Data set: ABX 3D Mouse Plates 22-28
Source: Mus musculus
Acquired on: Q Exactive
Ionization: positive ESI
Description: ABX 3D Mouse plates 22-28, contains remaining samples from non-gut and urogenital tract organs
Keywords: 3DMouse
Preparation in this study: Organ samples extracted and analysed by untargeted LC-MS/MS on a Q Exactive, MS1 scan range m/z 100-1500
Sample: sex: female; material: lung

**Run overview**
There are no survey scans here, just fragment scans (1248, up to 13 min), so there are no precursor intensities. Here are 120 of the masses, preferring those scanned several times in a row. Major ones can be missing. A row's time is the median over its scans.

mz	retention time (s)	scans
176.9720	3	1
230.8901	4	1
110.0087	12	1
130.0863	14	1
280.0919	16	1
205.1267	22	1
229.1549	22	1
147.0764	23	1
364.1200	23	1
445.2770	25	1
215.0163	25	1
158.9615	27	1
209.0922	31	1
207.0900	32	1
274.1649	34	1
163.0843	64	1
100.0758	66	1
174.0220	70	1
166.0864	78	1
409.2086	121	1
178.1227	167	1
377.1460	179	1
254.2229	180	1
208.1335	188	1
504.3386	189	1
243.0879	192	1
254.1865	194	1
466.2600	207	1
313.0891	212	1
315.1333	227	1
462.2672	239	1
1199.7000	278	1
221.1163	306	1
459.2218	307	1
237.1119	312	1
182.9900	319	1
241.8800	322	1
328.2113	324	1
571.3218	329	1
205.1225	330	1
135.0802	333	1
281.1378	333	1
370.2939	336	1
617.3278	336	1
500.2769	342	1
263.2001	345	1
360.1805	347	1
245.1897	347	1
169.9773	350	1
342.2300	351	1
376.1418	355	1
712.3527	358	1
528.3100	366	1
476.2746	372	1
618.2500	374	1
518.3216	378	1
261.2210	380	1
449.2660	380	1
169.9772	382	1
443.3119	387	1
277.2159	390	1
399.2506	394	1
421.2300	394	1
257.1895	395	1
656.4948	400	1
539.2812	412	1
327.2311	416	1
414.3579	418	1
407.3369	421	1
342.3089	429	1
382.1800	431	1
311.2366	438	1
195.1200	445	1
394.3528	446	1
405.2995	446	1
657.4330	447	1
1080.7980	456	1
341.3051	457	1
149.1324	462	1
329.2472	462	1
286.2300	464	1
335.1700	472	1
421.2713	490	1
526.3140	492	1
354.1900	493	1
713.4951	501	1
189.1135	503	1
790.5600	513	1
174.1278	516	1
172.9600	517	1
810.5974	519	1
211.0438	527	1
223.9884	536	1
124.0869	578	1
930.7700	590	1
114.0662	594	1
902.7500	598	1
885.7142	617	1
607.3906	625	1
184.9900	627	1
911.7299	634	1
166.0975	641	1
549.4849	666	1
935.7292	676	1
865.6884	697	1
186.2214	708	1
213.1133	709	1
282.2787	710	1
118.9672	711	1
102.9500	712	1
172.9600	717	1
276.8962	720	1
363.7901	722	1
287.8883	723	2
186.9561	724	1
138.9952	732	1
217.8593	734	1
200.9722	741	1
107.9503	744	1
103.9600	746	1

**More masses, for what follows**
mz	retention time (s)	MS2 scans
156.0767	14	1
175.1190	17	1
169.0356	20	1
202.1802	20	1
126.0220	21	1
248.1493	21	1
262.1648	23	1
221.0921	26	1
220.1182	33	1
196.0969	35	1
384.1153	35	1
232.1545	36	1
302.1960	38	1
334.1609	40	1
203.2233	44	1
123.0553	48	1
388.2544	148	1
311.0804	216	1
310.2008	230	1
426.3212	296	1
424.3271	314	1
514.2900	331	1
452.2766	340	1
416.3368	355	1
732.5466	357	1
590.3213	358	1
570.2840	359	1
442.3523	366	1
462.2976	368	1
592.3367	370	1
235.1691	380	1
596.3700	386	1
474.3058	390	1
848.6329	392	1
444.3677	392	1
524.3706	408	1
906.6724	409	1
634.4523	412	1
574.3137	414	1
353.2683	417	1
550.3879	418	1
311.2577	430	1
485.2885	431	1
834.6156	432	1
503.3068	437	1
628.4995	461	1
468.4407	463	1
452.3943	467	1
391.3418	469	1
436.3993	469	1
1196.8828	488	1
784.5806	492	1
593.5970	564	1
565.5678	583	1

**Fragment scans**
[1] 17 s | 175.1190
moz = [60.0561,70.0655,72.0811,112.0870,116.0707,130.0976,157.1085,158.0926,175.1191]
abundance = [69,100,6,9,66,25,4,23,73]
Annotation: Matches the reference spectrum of Arginine. Formula C6H14N4O2, ion [M+H]+, structure C(=N)(N)NCCCC(N)C(=O)O. Regioisomers cannot be ruled out by MS2.
Annotated peaks: 175.1191 C6H15N4O2+ precursor; 158.0926 C6H12N3O2+; 157.1085 C6H13N4O+; 130.0976 C5H12N3O+; 116.0707 C5H10NO2+ (*CCCC(N)C(=O)O); 112.0870 C5H10N3+; 72.0811 C4H10N+; 70.0655 C4H8N+

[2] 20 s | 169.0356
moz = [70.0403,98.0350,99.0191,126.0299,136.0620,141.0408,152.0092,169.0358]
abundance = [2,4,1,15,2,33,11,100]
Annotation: Level 2: Uric acid | C5H4N4O3 | [M+H]+ | O=c1[nH]c(=O)c2[nH]c(=O)[nH]c2[nH]1.
Annotated peaks: 169.0358 C5H5N4O3+ precursor; 141.0408 C4H5N4O2+; 126.0299 C4H4N3O2+; 99.0191 C3H3N2O2+; 98.0350 C3H4N3O+

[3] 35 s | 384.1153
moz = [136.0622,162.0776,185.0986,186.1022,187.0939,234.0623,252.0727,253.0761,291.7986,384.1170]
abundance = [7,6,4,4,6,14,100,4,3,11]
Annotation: [M+H]+ of C14H17N5O8: S-N6-succinyladenosine, O=C(O)CC(Nc1ncnc2c1ncn2C1OC(CO)C(O)C1O)C(=O)O.
Annotated peaks: 384.1170 C14H18N5O8+ precursor; 252.0727 C9H10N5O4+ (*n1cnc2c(NC(CC(=O)O)C(=O)O)ncnc21); 234.0623 C9H8N5O3+; 162.0776 C7H8N5+; 136.0622 C5H6N5+ protonated adenine
Chance of each structure for C14H17N5O8 [M+H]+: 0.91 S-N6-succinyladenosine, O=C(O)CC(Nc1ncnc2c1ncn2C1OC(CO)C(O)C1O)C(=O)O; 0.09 something else

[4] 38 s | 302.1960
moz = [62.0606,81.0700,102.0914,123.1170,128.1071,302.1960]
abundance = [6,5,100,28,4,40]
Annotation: Tentatively CC1(C)CC(OC(=O)CCC(=O)O)CC(C)(C)N1CCO (C15H27NO5, [M+H]+).
Annotated peaks: 302.1960 C15H28NO5+ precursor; 123.1170 C9H15+; 102.0914 C5H12NO+; 81.0700 C6H9+; 62.0606 C2H8NO+
Chance of each structure for C15H27NO5 [M+H]+: 0.66 CC1(C)CC(OC(=O)CCC(=O)O)CC(C)(C)N1CCO; 0.05 CC1(C)CC(O)CC(C)(C)N1CCOC(=O)CCC(=O)O; 0.04 CCON1C(C)(C)CC(OC(=O)CCC(=O)O)CC1(C)C; 0.03 CC(O)N1C(C)(C)CC(OC(=O)CCC(=O)O)CC1(C)C; 0.22 something else

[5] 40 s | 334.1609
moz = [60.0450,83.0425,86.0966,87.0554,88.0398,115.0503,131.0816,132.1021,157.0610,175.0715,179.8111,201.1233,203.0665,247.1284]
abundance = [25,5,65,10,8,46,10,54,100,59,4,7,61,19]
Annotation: Tentatively Ser-Asp-Leu, CC(C)CC(NC(=O)C(CC(=O)O)NC(=O)C(N)CO)C(=O)O or a related isomer (C13H23N3O7, [M+H]+).
Annotated peaks: 247.1284 C10H19N2O5+; 203.0665 C7H11N2O5+; 201.1233 C9H17N2O3+; 175.0715 C6H11N2O4+; 157.0610 C6H9N2O3+; 132.1021 C6H14NO2+; 131.0816 C5H11N2O2+; 115.0503 C4H7N2O2+; 88.0398 C3H6NO2+; 87.0554 C3H7N2O+; 86.0966 C5H12N+; 60.0450 C2H6NO+
Chance of each structure for C13H23N3O7 [M+H]+: 0.23 Ser-Asp-Leu, CC(C)CC(NC(=O)C(CC(=O)O)NC(=O)C(N)CO)C(=O)O; 0.08 Ser-Asp-Ile, CCC(C)C(NC(=O)C(CC(=O)O)NC(=O)C(N)CO)C(=O)O; 0.69 something else

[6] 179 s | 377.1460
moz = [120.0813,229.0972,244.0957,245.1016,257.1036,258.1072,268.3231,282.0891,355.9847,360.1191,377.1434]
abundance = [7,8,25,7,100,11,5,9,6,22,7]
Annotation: [M+H]+ of C17H20N4O6, probably Riboflavin, Cc1cc2nc3c(=O)[nH]c(=O)nc-3n(CC(O)C(O)C(O)CO)c2cc1C. Likely class: Pteridines and derivatives.
Annotated peaks: 377.1434 C17H21N4O6+ precursor; 360.1191 C17H18N3O6+; 257.1036 C13H13N4O2+ (*Cn1c2nc(=O)[nH]c(=O)c-2nc2cc(C)c(C)cc21); 244.0957 C12H12N4O2+•; 229.0972 C13H13N2O2+; 120.0813 C8H10N+
Chance of each structure for C17H20N4O6 [M+H]+: 0.79 Riboflavin, Cc1cc2nc3c(=O)[nH]c(=O)nc-3n(CC(O)C(O)C(O)CO)c2cc1C; 0.21 something else

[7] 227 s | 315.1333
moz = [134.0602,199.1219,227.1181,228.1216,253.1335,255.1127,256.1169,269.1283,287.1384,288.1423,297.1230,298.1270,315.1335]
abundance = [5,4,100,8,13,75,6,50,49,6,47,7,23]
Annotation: Tentatively C=CC1=C(C)C(=O)NC1=Cc1[nH]c(C=O)c(CCC(=O)O)c1C or a related isomer (C17H18N2O4, [M+H]+).
Annotated peaks: 315.1335 C17H19N2O4+ precursor; 297.1230 C17H17N2O3+; 287.1384 C16H19N2O3+; 269.1283 C16H17N2O2+; 255.1127 C15H15N2O2+; 253.1335 C16H17N2O+; 227.1181 C14H15N2O+; 134.0602 C8H8NO+
Chance of each structure for C17H18N2O4 [M+H]+: 0.23 C=CC1=C(C)C(=O)NC1=Cc1[nH]c(C=O)c(CCC(=O)O)c1C; 0.23 C=CC1=C(C)C(=Cc2[nH]c(C=O)c(CCC(=O)O)c2C)NC1=O; 0.54 something else

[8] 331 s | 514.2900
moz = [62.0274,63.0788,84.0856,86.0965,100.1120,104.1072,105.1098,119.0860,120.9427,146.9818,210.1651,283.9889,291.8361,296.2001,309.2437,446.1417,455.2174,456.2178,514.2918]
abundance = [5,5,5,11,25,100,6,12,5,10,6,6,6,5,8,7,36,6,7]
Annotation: [M+Na]+ of LPC 16:2, C24H46NO7P.
Annotated peaks: 514.2918 C24H46NNaO7P+ precursor; 455.2174 C21H37NaO7P+; 309.2437 C19H33O3+; 146.9818 C2H5NaO4P+; 119.0860 C9H11+; 104.1072 C5H14NO+; 100.1120 C6H14N+; 86.0965 C5H12N+

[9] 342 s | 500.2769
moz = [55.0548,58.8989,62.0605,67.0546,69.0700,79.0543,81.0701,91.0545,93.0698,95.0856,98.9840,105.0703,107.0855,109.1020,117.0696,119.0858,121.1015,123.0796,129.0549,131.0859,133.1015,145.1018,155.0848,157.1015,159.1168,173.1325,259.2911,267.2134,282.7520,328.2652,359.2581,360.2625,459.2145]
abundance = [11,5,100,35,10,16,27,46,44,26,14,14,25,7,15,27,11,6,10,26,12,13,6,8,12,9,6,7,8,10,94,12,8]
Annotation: Lipid: LPE 20:5 (C25H42NO7P, [M+H]+). The chain is known only by its carbons and double bonds.
Annotated peaks: 359.2581 C23H35O3+; 328.2652 C22H34NO+; 173.1325 C13H17+; 159.1168 C12H15+; 157.1015 C12H13+; 155.0848 C12H11+; 145.1018 C11H13+; 133.1015 C10H13+; 131.0859 C10H11+; 129.0549 C6H9O3+; 123.0796 C8H11O+; 121.1015 C9H13+; 119.0858 C9H11+; 117.0696 C9H9+; 109.1020 C8H13+; 107.0855 C8H11+; 105.0703 C8H9+; 98.9840 H4O4P+; 95.0856 C7H11+; 93.0698 C7H9+; 91.0545 C7H7+; 81.0701 C6H9+; 79.0543 C6H7+; 69.0700 C5H9+; 67.0546 C5H7+; 62.0605 C2H8NO+; 55.0548 C4H7+

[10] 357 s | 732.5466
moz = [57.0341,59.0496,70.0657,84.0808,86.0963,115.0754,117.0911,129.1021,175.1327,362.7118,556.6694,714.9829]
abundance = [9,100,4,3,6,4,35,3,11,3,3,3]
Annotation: [M+NH4]+ of C36H74O13: PPG (12), CC(O)COC(C)COC(C)COC(C)COC(C)COC(C)COC(C)COC(C)COC(C)COC(C)COC(C)COC(C)CO.
Annotated peaks: 175.1327 C9H19O3+; 117.0911 C6H13O2+; 59.0496 C3H7O+; 57.0341 C3H5O+
Chance of each structure for C36H74O13 [M+NH4]+: 0.93 PPG (12), CC(O)COC(C)COC(C)COC(C)COC(C)COC(C)COC(C)COC(C)COC(C)COC(C)COC(C)COC(C)CO; 0.07 something else

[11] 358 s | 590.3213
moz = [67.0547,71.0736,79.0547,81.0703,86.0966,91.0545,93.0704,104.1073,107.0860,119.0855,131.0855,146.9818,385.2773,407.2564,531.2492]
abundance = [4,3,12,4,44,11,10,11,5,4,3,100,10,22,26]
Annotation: Tentatively the lipid LPC 22:6 (C30H50NO7P, [M+Na]+).
Annotated peaks: 531.2492 C27H41NaO7P+; 146.9818 C2H5NaO4P+; 107.0860 C8H11+; 104.1073 C5H14NO+; 93.0704 C7H9+; 91.0545 C7H7+; 86.0966 C5H12N+; 81.0703 C6H9+; 79.0547 C6H7+; 67.0547 C5H7+

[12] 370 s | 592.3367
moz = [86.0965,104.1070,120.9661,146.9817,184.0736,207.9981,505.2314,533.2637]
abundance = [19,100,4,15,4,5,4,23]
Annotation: Likely the lipid LPC 22:5 (C30H52NO7P, [M+Na]+).
Annotated peaks: 533.2637 C27H43NaO7P+; 207.9981 C3H8NNaO6P+; 146.9817 C2H5NaO4P+; 104.1070 C5H14NO+; 86.0965 C5H12N+

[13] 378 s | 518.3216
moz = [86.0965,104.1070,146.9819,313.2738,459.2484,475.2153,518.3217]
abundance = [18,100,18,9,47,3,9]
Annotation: Lipid LPC 16:0 (C24H50NO7P, [M+Na]+), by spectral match.
Annotated peaks: 518.3217 C24H50NNaO7P+ precursor; 459.2484 C21H41NaO7P+; 313.2738 C19H37O3+; 146.9819 C2H5NaO4P+; 104.1070 C5H14NO+; 86.0965 C5H12N+

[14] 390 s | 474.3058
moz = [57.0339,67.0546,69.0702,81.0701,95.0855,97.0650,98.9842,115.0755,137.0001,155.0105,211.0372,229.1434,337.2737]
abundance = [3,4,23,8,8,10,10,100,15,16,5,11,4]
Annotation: Tentatively 1,8,15,22-tetraoxacyclooctacosane-2,9,16,23-tetrone, O=C1CCCCCOC(=O)CCCCCOC(=O)CCCCCOC(=O)CCCCCO1 (C24H40O8, [M+NH4]+).
Annotated peaks: 337.2737 C21H37O3+; 229.1434 C12H21O4+; 115.0755 C6H11O2+; 97.0650 C6H9O+; 95.0855 C7H11+; 81.0701 C6H9+; 69.0702 C5H9+; 67.0546 C5H7+
Chance of each structure for C24H40O8 [M+NH4]+: 0.52 1,8,15,22-tetraoxacyclooctacosane-2,9,16,23-tetrone, O=C1CCCCCOC(=O)CCCCCOC(=O)CCCCCOC(=O)CCCCCO1; 0.04 CC1CCCC(=O)OC(C)CCCC(=O)OC(C)CCCC(=O)OC(C)CCCC(=O)O1 (in silico); 0.44 something else

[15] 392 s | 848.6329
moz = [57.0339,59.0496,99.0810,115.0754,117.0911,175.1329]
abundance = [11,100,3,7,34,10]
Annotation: [M+NH4]+ of C42H86O15, probably CC(O)COC(C)COC(C)COC(C)COC(C)COC(C)COC(C)COC(C)COC(C)COC(C)COC(C)COC(C)COC(C)COC(C)CO. Likely class: Organooxygen compounds.
Annotated peaks: 175.1329 C9H19O3+; 117.0911 C6H13O2+; 115.0754 C6H11O2+; 59.0496 C3H7O+; 57.0339 C3H5O+
Chance of each structure for C42H86O15 [M+NH4]+: 0.79 CC(O)COC(C)COC(C)COC(C)COC(C)COC(C)COC(C)COC(C)COC(C)COC(C)COC(C)COC(C)COC(C)COC(C)CO; 0.21 something else

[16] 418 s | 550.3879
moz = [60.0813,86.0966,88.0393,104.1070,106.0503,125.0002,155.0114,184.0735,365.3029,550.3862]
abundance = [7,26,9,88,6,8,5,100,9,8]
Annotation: LPC 20:1, C28H56NO7P, [M+H]+; lysophosphatidylcholine by its class-specific fragments.
Annotated peaks: 550.3862 C28H57NO7P+ precursor; 184.0735 C5H15NO4P+; 155.0114 C3H8O5P+; 125.0002 C2H6O4P+; 106.0503 C3H8NO3+; 104.1070 C5H14NO+; 88.0393 C3H6NO2+; 86.0966 C5H12N+; 60.0813 C3H10N+

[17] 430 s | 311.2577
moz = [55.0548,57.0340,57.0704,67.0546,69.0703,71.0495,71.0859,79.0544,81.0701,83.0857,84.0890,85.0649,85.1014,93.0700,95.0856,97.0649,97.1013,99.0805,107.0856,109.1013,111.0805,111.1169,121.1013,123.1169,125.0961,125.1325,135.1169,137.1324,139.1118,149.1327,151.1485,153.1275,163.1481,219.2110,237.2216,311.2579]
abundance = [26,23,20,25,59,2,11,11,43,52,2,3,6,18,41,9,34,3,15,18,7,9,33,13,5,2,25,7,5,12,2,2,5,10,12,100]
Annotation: Tentatively the lipid MG 16:1 (C19H36O4, [M+H-H2O]+).
Annotated peaks: 311.2579 C19H35O3+ precursor; 237.2216 C16H29O+; 219.2110 C16H27+; 163.1481 C12H19+; 149.1327 C11H17+; 139.1118 C9H15O+; 137.1324 C10H17+; 135.1169 C10H15+; 125.0961 C8H13O+; 123.1169 C9H15+; 121.1013 C9H13+; 111.1169 C8H15+; 111.0805 C7H11O+; 109.1013 C8H13+; 107.0856 C8H11+; 99.0805 C6H11O+; 97.1013 C7H13+; 97.0649 C6H9O+; 95.0856 C7H11+; 93.0700 C7H9+; 85.1014 C6H13+; 85.0649 C5H9O+; 83.0857 C6H11+; 81.0701 C6H9+; 79.0544 C6H7+; 71.0859 C5H11+; 71.0495 C4H7O+; 69.0703 C5H9+; 67.0546 C5H7+; 57.0704 C4H9+; 57.0340 C3H5O+; 55.0548 C4H7+

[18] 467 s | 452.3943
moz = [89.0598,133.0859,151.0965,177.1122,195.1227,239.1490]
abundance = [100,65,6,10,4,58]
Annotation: Likely CCCCCCCCCCCCCCOCCOCCOCCOCCOCCO or a close isomer (C24H50O6, [M+NH4]+).
Annotated peaks: 239.1490 C10H23O6+; 151.0965 C6H15O4+

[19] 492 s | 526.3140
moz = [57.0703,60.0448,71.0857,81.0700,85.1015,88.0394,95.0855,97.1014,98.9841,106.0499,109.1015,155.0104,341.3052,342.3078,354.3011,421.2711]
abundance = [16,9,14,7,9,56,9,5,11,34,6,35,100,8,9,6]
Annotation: Tentatively the lipid LPS 18:0 (C24H48NO9P, [M+H]+).
Annotated peaks: 421.2711 C21H42O6P+; 354.3011 C21H40NO3+; 341.3052 C21H41O3+; 155.0104 C3H8O5P+; 109.1015 C8H13+; 106.0499 C3H8NO3+; 98.9841 H4O4P+; 97.1014 C7H13+; 95.0855 C7H11+; 88.0394 C3H6NO2+; 85.1015 C6H13+; 81.0700 C6H9+; 71.0857 C5H11+; 60.0448 C2H6NO+; 57.0703 C4H9+

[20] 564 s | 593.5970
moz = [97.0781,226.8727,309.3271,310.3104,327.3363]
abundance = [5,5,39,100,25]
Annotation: Likely CCCCCCCCCCCCCCCCCC(=O)NCCNC(=O)CCCCCCCCCCCCCCCCC or a close isomer (C38H76N2O2, [M+H]+).
Annotated peaks: 327.3363 C20H43N2O+; 310.3104 C20H40NO+; 309.3271 C20H41N2+

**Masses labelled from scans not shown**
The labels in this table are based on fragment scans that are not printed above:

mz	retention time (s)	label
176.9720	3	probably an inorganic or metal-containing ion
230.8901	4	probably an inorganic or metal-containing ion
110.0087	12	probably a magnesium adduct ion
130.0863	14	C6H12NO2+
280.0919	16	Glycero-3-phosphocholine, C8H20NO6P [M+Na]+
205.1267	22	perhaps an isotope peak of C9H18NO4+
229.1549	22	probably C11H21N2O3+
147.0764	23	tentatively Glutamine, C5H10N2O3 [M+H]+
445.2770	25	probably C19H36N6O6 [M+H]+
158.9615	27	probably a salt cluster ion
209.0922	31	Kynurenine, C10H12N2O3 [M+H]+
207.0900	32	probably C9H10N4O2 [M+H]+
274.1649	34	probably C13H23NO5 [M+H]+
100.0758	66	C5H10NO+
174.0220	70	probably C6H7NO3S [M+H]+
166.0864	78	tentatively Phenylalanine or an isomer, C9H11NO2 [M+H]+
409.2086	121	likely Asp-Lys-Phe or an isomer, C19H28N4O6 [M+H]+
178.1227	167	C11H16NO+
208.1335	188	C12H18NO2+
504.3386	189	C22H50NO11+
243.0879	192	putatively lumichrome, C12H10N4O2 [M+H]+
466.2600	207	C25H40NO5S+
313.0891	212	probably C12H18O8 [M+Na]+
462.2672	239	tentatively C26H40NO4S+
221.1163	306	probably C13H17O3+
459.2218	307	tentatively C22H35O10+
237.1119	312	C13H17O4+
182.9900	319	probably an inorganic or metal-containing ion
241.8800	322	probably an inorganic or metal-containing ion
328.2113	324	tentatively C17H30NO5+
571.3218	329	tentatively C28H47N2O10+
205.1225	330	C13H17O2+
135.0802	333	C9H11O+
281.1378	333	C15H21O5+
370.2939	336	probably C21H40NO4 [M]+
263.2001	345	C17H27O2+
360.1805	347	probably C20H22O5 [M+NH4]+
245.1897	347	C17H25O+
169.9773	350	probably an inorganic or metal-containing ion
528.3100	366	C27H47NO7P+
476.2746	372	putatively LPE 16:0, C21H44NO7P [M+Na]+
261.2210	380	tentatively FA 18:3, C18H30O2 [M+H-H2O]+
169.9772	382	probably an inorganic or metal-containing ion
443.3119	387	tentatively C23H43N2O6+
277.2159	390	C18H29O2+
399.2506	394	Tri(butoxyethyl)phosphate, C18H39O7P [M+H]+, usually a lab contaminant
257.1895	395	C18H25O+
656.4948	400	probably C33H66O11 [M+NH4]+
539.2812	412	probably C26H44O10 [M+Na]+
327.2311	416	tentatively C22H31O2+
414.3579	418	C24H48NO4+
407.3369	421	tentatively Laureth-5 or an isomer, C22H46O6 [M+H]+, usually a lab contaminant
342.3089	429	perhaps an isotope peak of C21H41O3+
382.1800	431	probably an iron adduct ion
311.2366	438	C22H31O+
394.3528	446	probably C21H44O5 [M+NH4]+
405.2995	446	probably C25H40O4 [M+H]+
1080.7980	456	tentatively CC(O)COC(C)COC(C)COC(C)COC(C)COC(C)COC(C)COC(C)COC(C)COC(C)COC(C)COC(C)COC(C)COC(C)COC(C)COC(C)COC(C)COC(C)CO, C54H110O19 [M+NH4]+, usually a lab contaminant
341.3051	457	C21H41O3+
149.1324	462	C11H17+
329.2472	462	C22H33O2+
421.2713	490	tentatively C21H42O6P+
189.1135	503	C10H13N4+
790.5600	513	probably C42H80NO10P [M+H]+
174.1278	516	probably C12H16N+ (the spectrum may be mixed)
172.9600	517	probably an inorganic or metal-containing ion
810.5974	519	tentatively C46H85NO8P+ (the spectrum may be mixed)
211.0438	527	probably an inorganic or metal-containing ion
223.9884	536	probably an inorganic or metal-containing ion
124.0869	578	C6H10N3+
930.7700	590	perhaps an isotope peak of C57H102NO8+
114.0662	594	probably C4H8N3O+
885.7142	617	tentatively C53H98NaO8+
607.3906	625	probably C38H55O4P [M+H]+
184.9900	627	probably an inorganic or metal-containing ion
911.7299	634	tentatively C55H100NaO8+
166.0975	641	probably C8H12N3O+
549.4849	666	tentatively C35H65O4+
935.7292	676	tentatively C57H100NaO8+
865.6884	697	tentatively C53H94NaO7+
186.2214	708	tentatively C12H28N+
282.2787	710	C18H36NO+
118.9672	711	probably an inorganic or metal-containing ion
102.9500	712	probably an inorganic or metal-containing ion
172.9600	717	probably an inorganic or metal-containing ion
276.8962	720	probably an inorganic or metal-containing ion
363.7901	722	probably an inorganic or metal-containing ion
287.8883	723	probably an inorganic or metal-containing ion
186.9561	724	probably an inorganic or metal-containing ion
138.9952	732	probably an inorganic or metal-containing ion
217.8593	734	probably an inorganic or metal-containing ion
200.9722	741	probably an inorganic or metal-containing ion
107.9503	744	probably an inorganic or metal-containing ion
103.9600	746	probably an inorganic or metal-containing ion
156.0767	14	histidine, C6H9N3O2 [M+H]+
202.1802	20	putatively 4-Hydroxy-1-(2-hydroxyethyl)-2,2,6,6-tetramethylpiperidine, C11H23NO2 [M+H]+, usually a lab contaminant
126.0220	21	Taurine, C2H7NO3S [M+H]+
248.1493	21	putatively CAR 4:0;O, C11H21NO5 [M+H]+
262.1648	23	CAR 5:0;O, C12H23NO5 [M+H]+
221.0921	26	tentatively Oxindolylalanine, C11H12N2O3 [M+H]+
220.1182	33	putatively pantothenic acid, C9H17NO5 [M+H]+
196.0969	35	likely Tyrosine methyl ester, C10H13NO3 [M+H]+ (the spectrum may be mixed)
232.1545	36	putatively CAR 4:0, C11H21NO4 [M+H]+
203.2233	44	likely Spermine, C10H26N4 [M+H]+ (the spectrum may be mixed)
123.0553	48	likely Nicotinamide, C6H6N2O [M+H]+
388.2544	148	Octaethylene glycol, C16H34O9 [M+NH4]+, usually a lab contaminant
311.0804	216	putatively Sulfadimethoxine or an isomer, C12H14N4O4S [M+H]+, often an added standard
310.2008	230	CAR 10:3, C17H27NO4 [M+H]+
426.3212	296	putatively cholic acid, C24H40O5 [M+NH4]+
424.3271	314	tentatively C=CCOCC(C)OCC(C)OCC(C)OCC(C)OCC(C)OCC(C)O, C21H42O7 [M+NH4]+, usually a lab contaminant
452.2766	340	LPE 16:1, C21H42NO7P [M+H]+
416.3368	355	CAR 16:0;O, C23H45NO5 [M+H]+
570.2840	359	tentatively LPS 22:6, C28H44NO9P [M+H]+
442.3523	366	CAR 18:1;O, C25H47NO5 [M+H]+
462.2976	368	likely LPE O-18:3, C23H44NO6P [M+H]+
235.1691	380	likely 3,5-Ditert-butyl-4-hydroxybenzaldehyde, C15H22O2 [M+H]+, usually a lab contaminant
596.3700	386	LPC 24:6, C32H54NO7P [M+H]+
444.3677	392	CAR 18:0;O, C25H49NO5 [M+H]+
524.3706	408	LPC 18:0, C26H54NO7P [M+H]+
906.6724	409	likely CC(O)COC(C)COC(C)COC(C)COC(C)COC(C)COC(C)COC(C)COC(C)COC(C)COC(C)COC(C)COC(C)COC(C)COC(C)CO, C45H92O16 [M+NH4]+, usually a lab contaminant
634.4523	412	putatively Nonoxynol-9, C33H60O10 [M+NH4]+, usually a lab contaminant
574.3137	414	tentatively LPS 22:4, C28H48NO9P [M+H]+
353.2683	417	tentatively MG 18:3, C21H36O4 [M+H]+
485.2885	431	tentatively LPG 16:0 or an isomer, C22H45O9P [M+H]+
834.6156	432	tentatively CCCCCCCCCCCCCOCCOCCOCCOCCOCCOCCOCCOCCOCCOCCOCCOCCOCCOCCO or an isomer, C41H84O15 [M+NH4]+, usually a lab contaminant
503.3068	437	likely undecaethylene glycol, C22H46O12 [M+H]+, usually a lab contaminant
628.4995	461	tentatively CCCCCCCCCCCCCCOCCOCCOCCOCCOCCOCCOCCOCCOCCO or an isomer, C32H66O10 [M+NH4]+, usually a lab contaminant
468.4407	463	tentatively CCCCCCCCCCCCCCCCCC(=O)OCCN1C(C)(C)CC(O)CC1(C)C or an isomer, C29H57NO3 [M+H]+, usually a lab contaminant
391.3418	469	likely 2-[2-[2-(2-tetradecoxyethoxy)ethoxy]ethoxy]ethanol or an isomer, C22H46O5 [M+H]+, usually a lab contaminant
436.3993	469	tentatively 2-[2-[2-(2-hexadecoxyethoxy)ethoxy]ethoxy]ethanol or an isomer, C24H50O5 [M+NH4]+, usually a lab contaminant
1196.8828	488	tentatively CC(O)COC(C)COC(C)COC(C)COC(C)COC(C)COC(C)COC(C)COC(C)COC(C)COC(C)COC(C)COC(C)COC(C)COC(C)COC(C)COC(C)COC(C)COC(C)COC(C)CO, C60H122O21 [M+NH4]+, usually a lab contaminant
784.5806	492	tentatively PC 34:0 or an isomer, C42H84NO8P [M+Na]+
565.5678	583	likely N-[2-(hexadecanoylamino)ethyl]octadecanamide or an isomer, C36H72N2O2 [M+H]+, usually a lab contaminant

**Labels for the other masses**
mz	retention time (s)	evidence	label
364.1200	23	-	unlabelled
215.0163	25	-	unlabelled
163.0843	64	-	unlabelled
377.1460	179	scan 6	likely Riboflavin, C17H20N4O6 [M+H]+
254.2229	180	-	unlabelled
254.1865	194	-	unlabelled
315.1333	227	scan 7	tentatively C=CC1=C(C)C(=O)NC1=Cc1[nH]c(C=O)c(CCC(=O)O)c1C or an isomer, C17H18N2O4 [M+H]+
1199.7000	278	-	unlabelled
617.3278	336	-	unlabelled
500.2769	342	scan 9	LPE 20:5, C25H42NO7P [M+H]+
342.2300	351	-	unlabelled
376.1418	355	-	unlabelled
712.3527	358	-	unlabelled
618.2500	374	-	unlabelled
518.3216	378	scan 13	putatively LPC 16:0, C24H50NO7P [M+Na]+
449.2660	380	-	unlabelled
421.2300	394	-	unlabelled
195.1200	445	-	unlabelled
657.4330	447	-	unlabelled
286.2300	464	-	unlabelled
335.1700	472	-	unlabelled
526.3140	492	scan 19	tentatively LPS 18:0, C24H48NO9P [M+H]+
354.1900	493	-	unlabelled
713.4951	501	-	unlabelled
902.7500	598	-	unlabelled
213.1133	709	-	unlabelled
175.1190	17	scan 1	putatively Arginine, C6H14N4O2 [M+H]+
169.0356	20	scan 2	putatively Uric acid, C5H4N4O3 [M+H]+
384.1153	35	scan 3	S-N6-succinyladenosine, C14H17N5O8 [M+H]+
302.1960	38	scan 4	tentatively CC1(C)CC(OC(=O)CCC(=O)O)CC(C)(C)N1CCO, C15H27NO5 [M+H]+, usually a lab contaminant
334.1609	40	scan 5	tentatively Ser-Asp-Leu or an isomer, C13H23N3O7 [M+H]+
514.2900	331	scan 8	LPC 16:2, C24H46NO7P [M+Na]+
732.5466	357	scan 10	PPG (12), C36H74O13 [M+NH4]+, usually a lab contaminant
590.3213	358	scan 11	tentatively LPC 22:6, C30H50NO7P [M+Na]+
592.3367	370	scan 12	likely LPC 22:5, C30H52NO7P [M+Na]+
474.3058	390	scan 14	tentatively 1,8,15,22-tetraoxacyclooctacosane-2,9,16,23-tetrone, C24H40O8 [M+NH4]+, usually a lab contaminant
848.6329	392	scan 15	likely CC(O)COC(C)COC(C)COC(C)COC(C)COC(C)COC(C)COC(C)COC(C)COC(C)COC(C)COC(C)COC(C)COC(C)CO, C42H86O15 [M+NH4]+, usually a lab contaminant
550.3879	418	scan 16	LPC 20:1, C28H56NO7P [M+H]+
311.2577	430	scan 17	tentatively MG 16:1, C19H36O4 [M+H-H2O]+
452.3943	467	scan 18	likely CCCCCCCCCCCCCCOCCOCCOCCOCCOCCO or an isomer, C24H50O6 [M+NH4]+, usually a lab contaminant
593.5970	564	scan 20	likely CCCCCCCCCCCCCCCCCC(=O)NCCNC(=O)CCCCCCCCCCCCCCCCC or an isomer, C38H76N2O2 [M+H]+, usually a lab contaminant

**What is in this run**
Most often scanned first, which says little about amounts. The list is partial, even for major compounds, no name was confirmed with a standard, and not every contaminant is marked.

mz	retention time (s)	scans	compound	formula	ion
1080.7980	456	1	tentatively CC(O)COC(C)COC(C)COC(C)COC(C)COC(C)COC(C)COC(C)COC(C)COC(C)COC(C)COC(C)COC(C)COC(C)COC(C)COC(C)COC(C)COC(C)CO, usually a lab contaminant	C54H110O19	[M+NH4]+
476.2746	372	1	putatively LPE 16:0	C21H44NO7P	[M+Na]+
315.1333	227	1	tentatively C=CC1=C(C)C(=O)NC1=Cc1[nH]c(C=O)c(CCC(=O)O)c1C or an isomer	C17H18N2O4	[M+H]+
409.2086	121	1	likely Asp-Lys-Phe or an isomer	C19H28N4O6	[M+H]+
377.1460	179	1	likely Riboflavin	C17H20N4O6	[M+H]+
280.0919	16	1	Glycero-3-phosphocholine	C8H20NO6P	[M+Na]+
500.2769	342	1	LPE 20:5	C25H42NO7P	[M+H]+
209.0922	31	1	Kynurenine	C10H12N2O3	[M+H]+
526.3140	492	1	tentatively LPS 18:0	C24H48NO9P	[M+H]+
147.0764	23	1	tentatively Glutamine	C5H10N2O3	[M+H]+
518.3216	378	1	putatively LPC 16:0	C24H50NO7P	[M+Na]+
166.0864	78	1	tentatively Phenylalanine or an isomer	C9H11NO2	[M+H]+
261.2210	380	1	tentatively FA 18:3	C18H30O2	[M+H-H2O]+
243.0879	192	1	putatively lumichrome	C12H10N4O2	[M+H]+
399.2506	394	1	Tri(butoxyethyl)phosphate, usually a lab contaminant	C18H39O7P	[M+H]+
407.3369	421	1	tentatively Laureth-5 or an isomer, usually a lab contaminant	C22H46O6	[M+H]+
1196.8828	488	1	tentatively CC(O)COC(C)COC(C)COC(C)COC(C)COC(C)COC(C)COC(C)COC(C)COC(C)COC(C)COC(C)COC(C)COC(C)COC(C)COC(C)COC(C)COC(C)COC(C)COC(C)CO, usually a lab contaminant	C60H122O21	[M+NH4]+
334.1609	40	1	tentatively Ser-Asp-Leu or an isomer	C13H23N3O7	[M+H]+
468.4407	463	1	tentatively CCCCCCCCCCCCCCCCCC(=O)OCCN1C(C)(C)CC(O)CC1(C)C or an isomer, usually a lab contaminant	C29H57NO3	[M+H]+
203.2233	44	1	likely Spermine (the spectrum may be mixed)	C10H26N4	[M+H]+
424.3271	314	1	tentatively C=CCOCC(C)OCC(C)OCC(C)OCC(C)OCC(C)OCC(C)O, usually a lab contaminant	C21H42O7	[M+NH4]+
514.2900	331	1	LPC 16:2	C24H46NO7P	[M+Na]+
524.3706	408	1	LPC 18:0	C26H54NO7P	[M+H]+
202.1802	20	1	putatively 4-Hydroxy-1-(2-hydroxyethyl)-2,2,6,6-tetramethylpiperidine, usually a lab contaminant	C11H23NO2	[M+H]+
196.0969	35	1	likely Tyrosine methyl ester (the spectrum may be mixed)	C10H13NO3	[M+H]+
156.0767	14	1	histidine	C6H9N3O2	[M+H]+
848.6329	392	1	likely CC(O)COC(C)COC(C)COC(C)COC(C)COC(C)COC(C)COC(C)COC(C)COC(C)COC(C)COC(C)COC(C)COC(C)CO, usually a lab contaminant	C42H86O15	[M+NH4]+
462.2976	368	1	likely LPE O-18:3	C23H44NO6P	[M+H]+
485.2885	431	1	tentatively LPG 16:0 or an isomer	C22H45O9P	[M+H]+
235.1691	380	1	likely 3,5-Ditert-butyl-4-hydroxybenzaldehyde, usually a lab contaminant	C15H22O2	[M+H]+
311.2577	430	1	tentatively MG 16:1	C19H36O4	[M+H-H2O]+
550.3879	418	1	LPC 20:1	C28H56NO7P	[M+H]+
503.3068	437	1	likely undecaethylene glycol, usually a lab contaminant	C22H46O12	[M+H]+
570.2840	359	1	tentatively LPS 22:6	C28H44NO9P	[M+H]+
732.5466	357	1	PPG (12), usually a lab contaminant	C36H74O13	[M+NH4]+
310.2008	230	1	CAR 10:3	C17H27NO4	[M+H]+
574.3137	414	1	tentatively LPS 22:4	C28H48NO9P	[M+H]+
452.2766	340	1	LPE 16:1	C21H42NO7P	[M+H]+
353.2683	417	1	tentatively MG 18:3	C21H36O4	[M+H]+
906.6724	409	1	likely CC(O)COC(C)COC(C)COC(C)COC(C)COC(C)COC(C)COC(C)COC(C)COC(C)COC(C)COC(C)COC(C)COC(C)COC(C)CO, usually a lab contaminant	C45H92O16	[M+NH4]+
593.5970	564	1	likely CCCCCCCCCCCCCCCCCC(=O)NCCNC(=O)CCCCCCCCCCCCCCCCC or an isomer, usually a lab contaminant	C38H76N2O2	[M+H]+
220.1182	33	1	putatively pantothenic acid	C9H17NO5	[M+H]+
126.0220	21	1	Taurine	C2H7NO3S	[M+H]+
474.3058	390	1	tentatively 1,8,15,22-tetraoxacyclooctacosane-2,9,16,23-tetrone, usually a lab contaminant	C24H40O8	[M+NH4]+
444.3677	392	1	CAR 18:0;O	C25H49NO5	[M+H]+
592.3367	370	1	likely LPC 22:5	C30H52NO7P	[M+Na]+
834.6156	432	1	tentatively CCCCCCCCCCCCCOCCOCCOCCOCCOCCOCCOCCOCCOCCOCCOCCOCCOCCOCCO or an isomer, usually a lab contaminant	C41H84O15	[M+NH4]+
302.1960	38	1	tentatively CC1(C)CC(OC(=O)CCC(=O)O)CC(C)(C)N1CCO, usually a lab contaminant	C15H27NO5	[M+H]+
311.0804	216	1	putatively Sulfadimethoxine or an isomer, often an added standard	C12H14N4O4S	[M+H]+
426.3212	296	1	putatively cholic acid	C24H40O5	[M+NH4]+
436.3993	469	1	tentatively 2-[2-[2-(2-hexadecoxyethoxy)ethoxy]ethoxy]ethanol or an isomer, usually a lab contaminant	C24H50O5	[M+NH4]+
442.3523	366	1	CAR 18:1;O	C25H47NO5	[M+H]+
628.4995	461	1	tentatively CCCCCCCCCCCCCCOCCOCCOCCOCCOCCOCCOCCOCCOCCO or an isomer, usually a lab contaminant	C32H66O10	[M+NH4]+
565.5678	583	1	likely N-[2-(hexadecanoylamino)ethyl]octadecanamide or an isomer, usually a lab contaminant	C36H72N2O2	[M+H]+
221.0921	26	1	tentatively Oxindolylalanine	C11H12N2O3	[M+H]+
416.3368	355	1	CAR 16:0;O	C23H45NO5	[M+H]+
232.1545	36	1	putatively CAR 4:0	C11H21NO4	[M+H]+
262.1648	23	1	CAR 5:0;O	C12H23NO5	[M+H]+
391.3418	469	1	likely 2-[2-[2-(2-tetradecoxyethoxy)ethoxy]ethoxy]ethanol or an isomer, usually a lab contaminant	C22H46O5	[M+H]+
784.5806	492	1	tentatively PC 34:0 or an isomer	C42H84NO8P	[M+Na]+
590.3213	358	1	tentatively LPC 22:6	C30H50NO7P	[M+Na]+
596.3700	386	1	LPC 24:6	C32H54NO7P	[M+H]+
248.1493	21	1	putatively CAR 4:0;O	C11H21NO5	[M+H]+
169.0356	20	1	putatively Uric acid	C5H4N4O3	[M+H]+
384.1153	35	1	S-N6-succinyladenosine	C14H17N5O8	[M+H]+
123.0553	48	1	likely Nicotinamide	C6H6N2O	[M+H]+
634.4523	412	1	putatively Nonoxynol-9, usually a lab contaminant	C33H60O10	[M+NH4]+
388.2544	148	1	Octaethylene glycol, usually a lab contaminant	C16H34O9	[M+NH4]+
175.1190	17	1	putatively Arginine	C6H14N4O2	[M+H]+
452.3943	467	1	likely CCCCCCCCCCCCCCOCCOCCOCCOCCOCCO or an isomer, usually a lab contaminant	C24H50O6	[M+NH4]+